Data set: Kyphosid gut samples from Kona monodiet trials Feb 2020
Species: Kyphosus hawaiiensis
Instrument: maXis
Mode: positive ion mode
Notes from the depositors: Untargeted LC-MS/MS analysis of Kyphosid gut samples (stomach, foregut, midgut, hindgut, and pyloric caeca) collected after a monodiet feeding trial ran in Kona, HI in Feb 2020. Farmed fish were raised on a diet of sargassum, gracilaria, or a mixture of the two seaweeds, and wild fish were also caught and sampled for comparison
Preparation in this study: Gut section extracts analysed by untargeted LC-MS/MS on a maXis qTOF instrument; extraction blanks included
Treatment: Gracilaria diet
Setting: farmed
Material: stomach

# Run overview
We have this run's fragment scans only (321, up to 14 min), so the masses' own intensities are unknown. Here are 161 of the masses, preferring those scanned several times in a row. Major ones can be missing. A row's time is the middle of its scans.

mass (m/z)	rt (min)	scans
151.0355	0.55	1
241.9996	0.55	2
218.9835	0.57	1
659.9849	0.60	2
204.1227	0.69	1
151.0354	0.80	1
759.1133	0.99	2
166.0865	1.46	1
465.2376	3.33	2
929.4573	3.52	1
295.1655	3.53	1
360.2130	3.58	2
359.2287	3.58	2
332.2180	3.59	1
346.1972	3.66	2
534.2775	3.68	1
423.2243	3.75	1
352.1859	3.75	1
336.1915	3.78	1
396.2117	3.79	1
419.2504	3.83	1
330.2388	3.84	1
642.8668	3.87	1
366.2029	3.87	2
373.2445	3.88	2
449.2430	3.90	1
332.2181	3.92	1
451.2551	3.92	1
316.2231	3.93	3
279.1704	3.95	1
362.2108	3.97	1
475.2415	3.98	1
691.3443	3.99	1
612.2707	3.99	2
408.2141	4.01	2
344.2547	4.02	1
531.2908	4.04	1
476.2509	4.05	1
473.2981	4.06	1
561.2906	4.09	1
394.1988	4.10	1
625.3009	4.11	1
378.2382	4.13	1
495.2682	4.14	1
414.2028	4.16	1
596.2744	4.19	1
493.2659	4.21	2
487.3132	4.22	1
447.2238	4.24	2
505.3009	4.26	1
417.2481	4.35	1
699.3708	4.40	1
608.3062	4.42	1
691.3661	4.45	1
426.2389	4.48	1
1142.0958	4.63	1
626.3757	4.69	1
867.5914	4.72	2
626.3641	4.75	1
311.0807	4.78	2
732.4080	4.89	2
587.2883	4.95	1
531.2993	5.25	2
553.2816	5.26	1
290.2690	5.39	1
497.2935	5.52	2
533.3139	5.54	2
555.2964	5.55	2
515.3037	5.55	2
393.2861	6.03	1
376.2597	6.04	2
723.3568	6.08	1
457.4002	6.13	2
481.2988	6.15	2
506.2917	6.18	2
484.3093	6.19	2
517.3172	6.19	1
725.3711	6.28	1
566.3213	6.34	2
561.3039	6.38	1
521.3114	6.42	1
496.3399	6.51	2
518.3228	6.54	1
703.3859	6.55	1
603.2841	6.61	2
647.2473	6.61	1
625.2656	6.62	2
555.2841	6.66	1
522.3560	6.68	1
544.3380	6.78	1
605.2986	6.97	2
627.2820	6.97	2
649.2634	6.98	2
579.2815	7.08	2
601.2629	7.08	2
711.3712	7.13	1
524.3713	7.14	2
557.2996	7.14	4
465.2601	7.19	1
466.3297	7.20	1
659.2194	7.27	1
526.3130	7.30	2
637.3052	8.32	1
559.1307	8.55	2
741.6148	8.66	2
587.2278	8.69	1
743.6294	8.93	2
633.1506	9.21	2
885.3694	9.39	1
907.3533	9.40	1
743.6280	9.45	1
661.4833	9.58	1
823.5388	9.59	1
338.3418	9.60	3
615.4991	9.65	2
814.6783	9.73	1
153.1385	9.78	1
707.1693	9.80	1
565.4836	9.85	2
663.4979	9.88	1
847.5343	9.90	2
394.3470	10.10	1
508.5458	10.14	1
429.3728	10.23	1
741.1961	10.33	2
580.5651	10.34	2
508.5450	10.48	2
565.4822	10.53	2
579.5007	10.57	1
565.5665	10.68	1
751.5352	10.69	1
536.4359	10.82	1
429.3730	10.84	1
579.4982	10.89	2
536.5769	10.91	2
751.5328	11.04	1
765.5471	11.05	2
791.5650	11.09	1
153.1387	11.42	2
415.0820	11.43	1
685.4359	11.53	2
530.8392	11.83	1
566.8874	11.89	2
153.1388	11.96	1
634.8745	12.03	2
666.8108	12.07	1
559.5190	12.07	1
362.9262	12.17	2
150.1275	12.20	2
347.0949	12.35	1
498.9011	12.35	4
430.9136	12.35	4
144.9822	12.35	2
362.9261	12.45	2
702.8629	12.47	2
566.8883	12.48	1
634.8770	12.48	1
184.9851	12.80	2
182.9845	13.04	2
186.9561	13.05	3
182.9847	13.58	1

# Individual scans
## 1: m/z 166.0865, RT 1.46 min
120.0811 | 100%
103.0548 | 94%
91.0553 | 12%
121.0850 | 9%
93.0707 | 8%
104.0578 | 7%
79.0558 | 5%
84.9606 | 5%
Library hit: Phenylalanine; C9H11NO2; [M+H]+; NC(Cc1ccccc1)C(=O)O.

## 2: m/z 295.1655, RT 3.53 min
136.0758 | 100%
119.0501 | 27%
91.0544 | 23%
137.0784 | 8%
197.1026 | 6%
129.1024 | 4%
H-Tyr-Leu-OH, CC(C)CC(NC(=O)C(N)Cc1ccc(O)cc1)C(=O)O or a close isomer (C15H22N2O4, [M+H]+). (p = 0.95). Class: Carboxylic acids and derivatives.
Ranked candidates for C15H22N2O4 [M+H]+:
0.40 H-Tyr-Leu-OH, CC(C)CC(NC(=O)C(N)Cc1ccc(O)cc1)C(=O)O
0.09 H-Tyr-Ile-OH, CCC(C)C(NC(=O)C(N)Cc1ccc(O)cc1)C(=O)O
0.51 not listed

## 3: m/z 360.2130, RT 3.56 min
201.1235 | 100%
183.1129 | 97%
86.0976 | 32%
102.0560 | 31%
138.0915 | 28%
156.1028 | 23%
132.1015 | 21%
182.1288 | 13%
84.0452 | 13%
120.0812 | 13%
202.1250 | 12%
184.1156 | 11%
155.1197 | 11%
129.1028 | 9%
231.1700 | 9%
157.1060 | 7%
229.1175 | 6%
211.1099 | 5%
[M+H]+ of C16H29N3O6; a weak lead is Glu-Val-Leu, CC(C)CC(NC(=O)C(NC(=O)C(N)CCC(=O)O)C(C)C)C(=O)O or something close to it. (p = 0.51).
Ranked candidates for C16H29N3O6 [M+H]+:
0.32 Glu-Val-Leu, CC(C)CC(NC(=O)C(NC(=O)C(N)CCC(=O)O)C(C)C)C(=O)O
0.11 Glu-Val-Ile, CCC(C)C(NC(=O)C(NC(=O)C(N)CCC(=O)O)C(C)C)C(=O)O
0.57 not listed

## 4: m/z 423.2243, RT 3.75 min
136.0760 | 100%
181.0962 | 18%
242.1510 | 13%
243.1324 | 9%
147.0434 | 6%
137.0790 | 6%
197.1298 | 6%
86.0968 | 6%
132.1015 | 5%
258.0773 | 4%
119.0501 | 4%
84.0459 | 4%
[M+H]+ of C20H30N4O6; a weak lead is Tyr-Gln-Leu, CC(C)CC(NC(=O)C(CCC(N)=O)NC(=O)C(N)Cc1ccc(O)cc1)C(=O)O or something close to it. (p = 0.52).
Ranked candidates for C20H30N4O6 [M+H]+:
0.34 Tyr-Gln-Leu, CC(C)CC(NC(=O)C(CCC(N)=O)NC(=O)C(N)Cc1ccc(O)cc1)C(=O)O
0.11 Tyr-Gln-Ile, CCC(C)C(NC(=O)C(CCC(N)=O)NC(=O)C(N)Cc1ccc(O)cc1)C(=O)O
0.55 not listed

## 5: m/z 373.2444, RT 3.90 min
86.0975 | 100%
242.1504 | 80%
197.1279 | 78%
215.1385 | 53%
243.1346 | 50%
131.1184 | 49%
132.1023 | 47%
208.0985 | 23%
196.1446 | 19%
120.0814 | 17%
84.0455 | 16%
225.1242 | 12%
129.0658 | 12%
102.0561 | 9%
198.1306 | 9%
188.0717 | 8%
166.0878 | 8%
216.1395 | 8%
Ion C17H33N4O5+, likely [M+H]+ of C17H32N4O5; structure open. (p = 0.88)

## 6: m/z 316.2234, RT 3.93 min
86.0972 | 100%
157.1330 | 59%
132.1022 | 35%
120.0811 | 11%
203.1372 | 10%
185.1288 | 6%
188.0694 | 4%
Ion C15H30N3O4+, likely [M+H]+ of C15H29N3O4; structure open. (p = 0.98).
Ranked candidates for C15H29N3O4 [M+H]+:
0.13 Leu-Ala-Leu, CC(C)CC(N)C(=O)NC(C)C(=O)NC(CC(C)C)C(=O)O
0.87 not listed

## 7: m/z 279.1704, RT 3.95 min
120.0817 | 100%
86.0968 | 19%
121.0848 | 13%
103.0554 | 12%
[M+H]+ of C15H22N2O3; a weak lead is 2-[[(2S)-2-amino-3-phenylpropanoyl]amino]hexanoic acid, CCCCC(NC(=O)C(N)Cc1ccccc1)C(=O)O or something close to it. (p = 0.52) Class: Carboxylic acids and derivatives. This scan alone may not settle the call.

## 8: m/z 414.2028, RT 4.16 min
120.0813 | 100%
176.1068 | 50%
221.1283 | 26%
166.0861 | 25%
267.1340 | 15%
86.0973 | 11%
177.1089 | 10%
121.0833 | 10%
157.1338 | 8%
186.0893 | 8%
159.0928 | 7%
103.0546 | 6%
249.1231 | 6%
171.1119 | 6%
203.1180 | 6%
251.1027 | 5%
Likely Phe-Thr-Phe, CC(O)C(NC(=O)C(N)Cc1ccccc1)C(=O)NC(Cc1ccccc1)C(=O)O or a close isomer (C22H27N3O5, [M+H]+). (p = 0.72) Class: Polypeptides.

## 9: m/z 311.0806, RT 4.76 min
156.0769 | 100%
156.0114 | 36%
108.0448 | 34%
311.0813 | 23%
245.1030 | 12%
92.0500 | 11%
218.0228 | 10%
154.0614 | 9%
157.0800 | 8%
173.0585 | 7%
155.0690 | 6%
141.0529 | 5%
Likely Sulfadimethoxine, COc1cc(NS(=O)(=O)c2ccc(N)cc2)nc(OC)n1 (C12H14N4O4S, [M+H]+). (p = 0.79).
Ranked candidates for C12H14N4O4S [M+H]+:
0.79 Sulfadimethoxine, COc1cc(NS(=O)(=O)c2ccc(N)cc2)nc(OC)n1
0.09 sulphamoprine, COc1cc(OC)nc(NS(=O)(=O)c2ccc(N)cc2)n1
0.05 Sulfadoxine, COc1ncnc(NS(=O)(=O)c2ccc(N)cc2)c1OC
0.07 not listed

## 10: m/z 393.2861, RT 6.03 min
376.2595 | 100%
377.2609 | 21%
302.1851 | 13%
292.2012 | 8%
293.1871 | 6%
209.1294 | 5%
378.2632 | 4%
Mass differences fit NH3 to 376.2595. [M+NH4]+ of C21H33N3O3; best candidate, uncertain: CC(C)(C)C(=O)Nc1cc(NC(=O)C(C)(C)C)cc(NC(=O)C(C)(C)C)c1. (p = 0.67). Class: Benzene and substituted derivatives.
Ranked candidates for C21H33N3O3 [M+NH4]+:
0.67 CC(C)(C)C(=O)Nc1cc(NC(=O)C(C)(C)C)cc(NC(=O)C(C)(C)C)c1
0.05 N-[3,5-bis(2-methylbutanoylamino)phenyl]-2-methylbutanamide, CCC(C)C(=O)Nc1cc(NC(=O)C(C)CC)cc(NC(=O)C(C)CC)c1
0.28 not listed

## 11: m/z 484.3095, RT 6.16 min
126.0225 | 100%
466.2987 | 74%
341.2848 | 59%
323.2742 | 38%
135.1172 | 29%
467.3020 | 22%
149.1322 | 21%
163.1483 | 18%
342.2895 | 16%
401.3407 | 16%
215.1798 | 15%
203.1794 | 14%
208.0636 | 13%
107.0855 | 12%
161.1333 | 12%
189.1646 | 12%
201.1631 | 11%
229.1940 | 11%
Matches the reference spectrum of Taurolithocholic acid. Formula C26H45NO5S, ion [M+H]+, structure CC(CCC(=O)NCCS(=O)(=O)O)C1CCC2C3CCC4CC(O)CCC4(C)C3CCC12C. The isomer CC(CCC(=O)NCCS(=O)(=O)O)C1CCC2C3CCC4CCCCC4(C)C3CC(O)C12C fits about as well.

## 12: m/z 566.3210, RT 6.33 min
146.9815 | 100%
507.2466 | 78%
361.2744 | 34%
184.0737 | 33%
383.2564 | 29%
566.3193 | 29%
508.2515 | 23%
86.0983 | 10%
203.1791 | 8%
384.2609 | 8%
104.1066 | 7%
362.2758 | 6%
Ion C28H50NNaO7P+, likely [M+Na]+ of C28H50NO7P; structure open. (p = 0.94)

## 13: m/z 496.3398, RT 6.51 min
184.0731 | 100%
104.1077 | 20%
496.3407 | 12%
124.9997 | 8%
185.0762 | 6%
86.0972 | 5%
Fragments are those of a lysophosphatidylcholine. Mass fits LPC 16:0, C24H50NO7P, as [M+H]+.

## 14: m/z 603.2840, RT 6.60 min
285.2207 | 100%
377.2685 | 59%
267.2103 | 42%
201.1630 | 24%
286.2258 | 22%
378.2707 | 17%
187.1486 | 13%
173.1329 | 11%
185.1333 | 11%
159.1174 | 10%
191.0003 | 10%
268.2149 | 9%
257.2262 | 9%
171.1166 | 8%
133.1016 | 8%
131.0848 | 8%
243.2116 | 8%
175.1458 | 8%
Tentatively the lipid SQMG 20:5 (C29H46O11S, [M+H]+). (p = 0.70)

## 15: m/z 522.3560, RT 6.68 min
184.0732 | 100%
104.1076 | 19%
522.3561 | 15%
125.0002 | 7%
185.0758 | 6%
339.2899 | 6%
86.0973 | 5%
LPC 18:1, C26H52NO7P, [M+H]+; lysophosphatidylcholine by its class-specific fragments.

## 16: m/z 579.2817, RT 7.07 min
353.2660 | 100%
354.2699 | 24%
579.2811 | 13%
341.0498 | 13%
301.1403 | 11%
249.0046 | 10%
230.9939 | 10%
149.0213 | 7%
Likely the lipid SQMG 16:0 (C25H48O11S, [M+Na]+). (p = 0.74)

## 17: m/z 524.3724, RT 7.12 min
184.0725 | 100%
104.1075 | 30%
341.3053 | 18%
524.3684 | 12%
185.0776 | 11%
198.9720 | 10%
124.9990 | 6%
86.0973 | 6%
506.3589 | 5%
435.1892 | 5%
Lipid: LPC 18:0 (C26H54NO7P, [M+H]+). The spectrum gives chain length, not branching or attachment site.

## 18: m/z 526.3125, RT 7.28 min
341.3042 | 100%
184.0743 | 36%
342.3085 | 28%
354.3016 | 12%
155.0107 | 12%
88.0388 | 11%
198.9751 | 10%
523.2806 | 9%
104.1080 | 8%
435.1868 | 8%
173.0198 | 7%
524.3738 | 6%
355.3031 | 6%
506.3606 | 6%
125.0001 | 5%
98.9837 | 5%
Likely the lipid LPS 18:0 (C24H48NO9P, [M+H]+). This scan alone may not settle the call. (p = 0.83)

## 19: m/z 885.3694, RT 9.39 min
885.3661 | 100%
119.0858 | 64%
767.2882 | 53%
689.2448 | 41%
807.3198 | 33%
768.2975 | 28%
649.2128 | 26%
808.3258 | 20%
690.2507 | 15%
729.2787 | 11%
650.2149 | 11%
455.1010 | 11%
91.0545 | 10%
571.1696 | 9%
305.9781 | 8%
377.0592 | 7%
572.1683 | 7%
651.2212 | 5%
[M+H]+ of C53H58O8P2; best candidate, uncertain: CC(C)(c1ccccc1)c1ccc(OP2(=O)OCC3(CO2)COP(=O)(Oc2ccc(C(C)(C)c4ccccc4)cc2C(C)(C)c2ccccc2)OC3)c(C(C)(C)c2ccccc2)c1. (p = 0.54).
Ranked candidates for C53H58O8P2 [M+H]+:
0.54 CC(C)(c1ccccc1)c1ccc(OP2(=O)OCC3(CO2)COP(=O)(Oc2ccc(C(C)(C)c4ccccc4)cc2C(C)(C)c2ccccc2)OC3)c(C(C)(C)c2ccccc2)c1
0.46 not listed

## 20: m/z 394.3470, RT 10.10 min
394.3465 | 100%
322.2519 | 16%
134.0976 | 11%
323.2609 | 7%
[M+H]+ of C28H43N; best candidate, uncertain: DODPA, CC(C)(C)CC(C)(C)c1ccc(Nc2ccc(C(C)(C)CC(C)(C)C)cc2)cc1. (p = 0.69).
Ranked candidates for C28H43N [M+H]+:
0.69 DODPA, CC(C)(C)CC(C)(C)c1ccc(Nc2ccc(C(C)(C)CC(C)(C)C)cc2)cc1
0.12 CCCCCC(C)(C)c1ccc(Nc2ccc(C(C)(C)CCCCC)cc2)cc1
0.04 CCC(C)(C)C(C)(C)c1ccc(Nc2ccc(C(C)(C)C(C)(C)CC)cc2)cc1
0.15 not listed

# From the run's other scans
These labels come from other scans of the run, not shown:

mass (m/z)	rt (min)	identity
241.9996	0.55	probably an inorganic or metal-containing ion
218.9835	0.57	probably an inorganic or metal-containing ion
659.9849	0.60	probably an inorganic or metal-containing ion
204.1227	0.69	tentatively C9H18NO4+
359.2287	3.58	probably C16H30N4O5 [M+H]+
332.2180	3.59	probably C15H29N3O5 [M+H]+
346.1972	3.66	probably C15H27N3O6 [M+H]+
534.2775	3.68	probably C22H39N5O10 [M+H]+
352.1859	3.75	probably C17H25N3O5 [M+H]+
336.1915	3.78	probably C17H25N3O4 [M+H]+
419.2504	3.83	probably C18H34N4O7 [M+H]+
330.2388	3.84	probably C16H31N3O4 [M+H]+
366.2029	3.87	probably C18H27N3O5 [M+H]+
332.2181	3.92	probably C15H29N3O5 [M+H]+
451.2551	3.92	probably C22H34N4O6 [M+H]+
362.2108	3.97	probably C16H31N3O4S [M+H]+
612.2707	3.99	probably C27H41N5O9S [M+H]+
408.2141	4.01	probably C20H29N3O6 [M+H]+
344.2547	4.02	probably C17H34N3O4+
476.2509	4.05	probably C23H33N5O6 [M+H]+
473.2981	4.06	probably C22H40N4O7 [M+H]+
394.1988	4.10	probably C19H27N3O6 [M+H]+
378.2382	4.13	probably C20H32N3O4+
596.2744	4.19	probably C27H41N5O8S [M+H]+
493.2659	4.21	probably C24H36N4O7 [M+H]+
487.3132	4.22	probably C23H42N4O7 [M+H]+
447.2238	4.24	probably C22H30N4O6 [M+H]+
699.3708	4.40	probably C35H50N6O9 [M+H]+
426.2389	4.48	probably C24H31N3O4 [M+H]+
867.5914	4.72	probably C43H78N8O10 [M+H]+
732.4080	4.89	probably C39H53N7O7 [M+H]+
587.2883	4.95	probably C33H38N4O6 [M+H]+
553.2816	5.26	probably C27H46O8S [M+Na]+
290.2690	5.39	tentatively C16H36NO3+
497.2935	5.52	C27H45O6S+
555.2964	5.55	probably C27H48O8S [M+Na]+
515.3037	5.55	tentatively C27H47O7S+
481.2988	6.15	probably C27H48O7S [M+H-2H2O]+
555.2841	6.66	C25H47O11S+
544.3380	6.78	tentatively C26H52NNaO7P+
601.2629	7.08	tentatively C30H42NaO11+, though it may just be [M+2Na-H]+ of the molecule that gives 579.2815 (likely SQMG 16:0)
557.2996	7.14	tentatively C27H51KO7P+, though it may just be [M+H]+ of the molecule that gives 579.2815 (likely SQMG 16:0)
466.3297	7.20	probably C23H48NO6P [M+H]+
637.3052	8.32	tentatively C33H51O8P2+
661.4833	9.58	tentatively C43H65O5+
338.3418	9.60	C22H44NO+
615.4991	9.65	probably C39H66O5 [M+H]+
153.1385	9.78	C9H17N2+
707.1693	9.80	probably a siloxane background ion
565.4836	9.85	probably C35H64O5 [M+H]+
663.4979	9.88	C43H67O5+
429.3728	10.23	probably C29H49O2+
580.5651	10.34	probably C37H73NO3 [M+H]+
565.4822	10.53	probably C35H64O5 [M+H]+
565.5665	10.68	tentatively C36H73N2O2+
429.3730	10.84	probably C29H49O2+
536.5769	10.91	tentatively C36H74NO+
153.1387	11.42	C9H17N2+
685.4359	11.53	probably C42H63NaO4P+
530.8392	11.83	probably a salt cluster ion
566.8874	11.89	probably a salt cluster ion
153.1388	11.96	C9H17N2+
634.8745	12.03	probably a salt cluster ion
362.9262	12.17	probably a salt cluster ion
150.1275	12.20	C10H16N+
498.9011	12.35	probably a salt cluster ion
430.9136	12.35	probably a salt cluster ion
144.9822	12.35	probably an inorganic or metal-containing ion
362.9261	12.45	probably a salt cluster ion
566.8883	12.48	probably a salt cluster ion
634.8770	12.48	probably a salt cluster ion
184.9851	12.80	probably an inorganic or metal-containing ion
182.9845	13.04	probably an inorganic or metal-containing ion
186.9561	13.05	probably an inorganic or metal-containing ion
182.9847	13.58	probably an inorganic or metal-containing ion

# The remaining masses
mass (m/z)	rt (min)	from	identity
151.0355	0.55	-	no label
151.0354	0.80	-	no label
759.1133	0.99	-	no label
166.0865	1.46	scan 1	putatively Phenylalanine, C9H11NO2 [M+H]+
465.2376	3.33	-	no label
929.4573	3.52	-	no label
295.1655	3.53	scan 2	H-Tyr-Leu-OH or an isomer, C15H22N2O4 [M+H]+
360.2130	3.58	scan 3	tentatively Glu-Val-Leu or an isomer, C16H29N3O6 [M+H]+
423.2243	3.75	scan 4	tentatively Tyr-Gln-Leu or an isomer, C20H30N4O6 [M+H]+
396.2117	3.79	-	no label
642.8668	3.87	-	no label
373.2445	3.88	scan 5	probably C17H32N4O5 [M+H]+
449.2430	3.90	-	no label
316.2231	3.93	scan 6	probably C15H29N3O4 [M+H]+
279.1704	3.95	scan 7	tentatively 2-[[(2S)-2-amino-3-phenylpropanoyl]amino]hexanoic acid or an isomer, C15H22N2O3 [M+H]+
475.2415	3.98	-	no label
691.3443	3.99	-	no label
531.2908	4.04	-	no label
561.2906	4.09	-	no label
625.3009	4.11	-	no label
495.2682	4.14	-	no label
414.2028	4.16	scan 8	likely Phe-Thr-Phe or an isomer, C22H27N3O5 [M+H]+
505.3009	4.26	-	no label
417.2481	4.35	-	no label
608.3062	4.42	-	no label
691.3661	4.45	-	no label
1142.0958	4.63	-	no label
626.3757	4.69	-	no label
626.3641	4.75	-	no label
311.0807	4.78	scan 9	likely Sulfadimethoxine, C12H14N4O4S [M+H]+, often an added standard
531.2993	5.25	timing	probably [M+H]+ of the molecule that gives 553.2816 (C27H46O8S)
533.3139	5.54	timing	probably [M+H]+ of the molecule that gives 555.2964 (C27H48O8S)
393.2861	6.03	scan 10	tentatively CC(C)(C)C(=O)Nc1cc(NC(=O)C(C)(C)C)cc(NC(=O)C(C)(C)C)c1, C21H33N3O3 [M+NH4]+, usually a lab contaminant
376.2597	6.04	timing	probably [M+H]+ of the molecule that gives 393.2861 (C21H33N3O3), usually a lab contaminant
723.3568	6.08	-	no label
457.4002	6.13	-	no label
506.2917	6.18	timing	probably [M+Na]+ of the molecule that gives 484.3093 (putatively Taurolithocholic acid or an isomer)
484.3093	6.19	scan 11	putatively Taurolithocholic acid or an isomer, C26H45NO5S [M+H]+
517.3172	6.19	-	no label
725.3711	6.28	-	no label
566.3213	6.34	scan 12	probably C28H50NO7P [M+Na]+
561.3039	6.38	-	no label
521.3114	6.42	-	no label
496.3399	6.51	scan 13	LPC 16:0, C24H50NO7P [M+H]+
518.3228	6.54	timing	probably [M+Na]+ of the molecule that gives 496.3399 (LPC 16:0)
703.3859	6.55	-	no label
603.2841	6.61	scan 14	tentatively SQMG 20:5, C29H46O11S [M+H]+
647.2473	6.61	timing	probably [M+2Na-H]+ of the molecule that gives 603.2841 (tentatively SQMG 20:5)
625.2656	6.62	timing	probably [M+Na]+ of the molecule that gives 603.2841 (tentatively SQMG 20:5)
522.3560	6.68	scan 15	LPC 18:1, C26H52NO7P [M+H]+
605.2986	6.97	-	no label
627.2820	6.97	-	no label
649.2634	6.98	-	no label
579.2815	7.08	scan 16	likely SQMG 16:0, C25H48O11S [M+Na]+
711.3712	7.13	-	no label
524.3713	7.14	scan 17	LPC 18:0, C26H54NO7P [M+H]+
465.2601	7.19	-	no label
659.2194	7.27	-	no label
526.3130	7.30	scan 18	likely LPS 18:0, C24H48NO9P [M+H]+
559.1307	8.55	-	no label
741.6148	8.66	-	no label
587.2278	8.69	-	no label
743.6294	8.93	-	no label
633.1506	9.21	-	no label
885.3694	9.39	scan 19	tentatively CC(C)(c1ccccc1)c1ccc(OP2(=O)OCC3(CO2)COP(=O)(Oc2ccc(C(C)(C)c4ccccc4)cc2C(C)(C)c2ccccc2)OC3)c(C(C)(C)c2ccccc2)c1, C53H58O8P2 [M+H]+, usually a lab contaminant
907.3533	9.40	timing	probably [M+Na]+ of the molecule that gives 885.3694 (C53H58O8P2), usually a lab contaminant
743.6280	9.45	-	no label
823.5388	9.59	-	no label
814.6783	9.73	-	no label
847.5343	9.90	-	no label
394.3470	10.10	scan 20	tentatively DODPA, C28H43N [M+H]+, usually a lab contaminant
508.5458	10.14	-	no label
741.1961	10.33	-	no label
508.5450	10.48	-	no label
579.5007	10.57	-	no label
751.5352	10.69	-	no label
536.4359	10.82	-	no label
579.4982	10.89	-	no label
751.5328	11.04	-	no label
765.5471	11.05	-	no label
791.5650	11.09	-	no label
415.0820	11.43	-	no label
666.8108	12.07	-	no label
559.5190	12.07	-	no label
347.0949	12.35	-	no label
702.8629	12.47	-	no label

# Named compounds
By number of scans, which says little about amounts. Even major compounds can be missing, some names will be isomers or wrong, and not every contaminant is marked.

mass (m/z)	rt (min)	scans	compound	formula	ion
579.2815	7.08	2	likely SQMG 16:0	C25H48O11S	[M+Na]+
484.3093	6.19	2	putatively Taurolithocholic acid or an isomer	C26H45NO5S	[M+H]+
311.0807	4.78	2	likely Sulfadimethoxine, often an added standard	C12H14N4O4S	[M+H]+
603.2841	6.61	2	tentatively SQMG 20:5	C29H46O11S	[M+H]+
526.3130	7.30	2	likely LPS 18:0	C24H48NO9P	[M+H]+
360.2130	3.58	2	tentatively Glu-Val-Leu or an isomer	C16H29N3O6	[M+H]+
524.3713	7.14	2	LPC 18:0	C26H54NO7P	[M+H]+
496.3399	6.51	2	LPC 16:0	C24H50NO7P	[M+H]+
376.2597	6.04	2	tentatively CC(C)(C)C(=O)Nc1cc(NC(=O)C(C)(C)C)cc(NC(=O)C(C)(C)C)c1, usually a lab contaminant	C21H33N3O3	probably [M+H]+
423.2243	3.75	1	tentatively Tyr-Gln-Leu or an isomer	C20H30N4O6	[M+H]+
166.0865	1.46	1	putatively Phenylalanine	C9H11NO2	[M+H]+
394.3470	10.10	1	tentatively DODPA, usually a lab contaminant	C28H43N	[M+H]+
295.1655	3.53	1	H-Tyr-Leu-OH or an isomer	C15H22N2O4	[M+H]+
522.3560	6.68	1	LPC 18:1	C26H52NO7P	[M+H]+
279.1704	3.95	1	tentatively 2-[[(2S)-2-amino-3-phenylpropanoyl]amino]hexanoic acid or an isomer	C15H22N2O3	[M+H]+
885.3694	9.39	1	tentatively CC(C)(c1ccccc1)c1ccc(OP2(=O)OCC3(CO2)COP(=O)(Oc2ccc(C(C)(C)c4ccccc4)cc2C(C)(C)c2ccccc2)OC3)c(C(C)(C)c2ccccc2)c1, usually a lab contaminant	C53H58O8P2	[M+H]+
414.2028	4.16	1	likely Phe-Thr-Phe or an isomer	C22H27N3O5	[M+H]+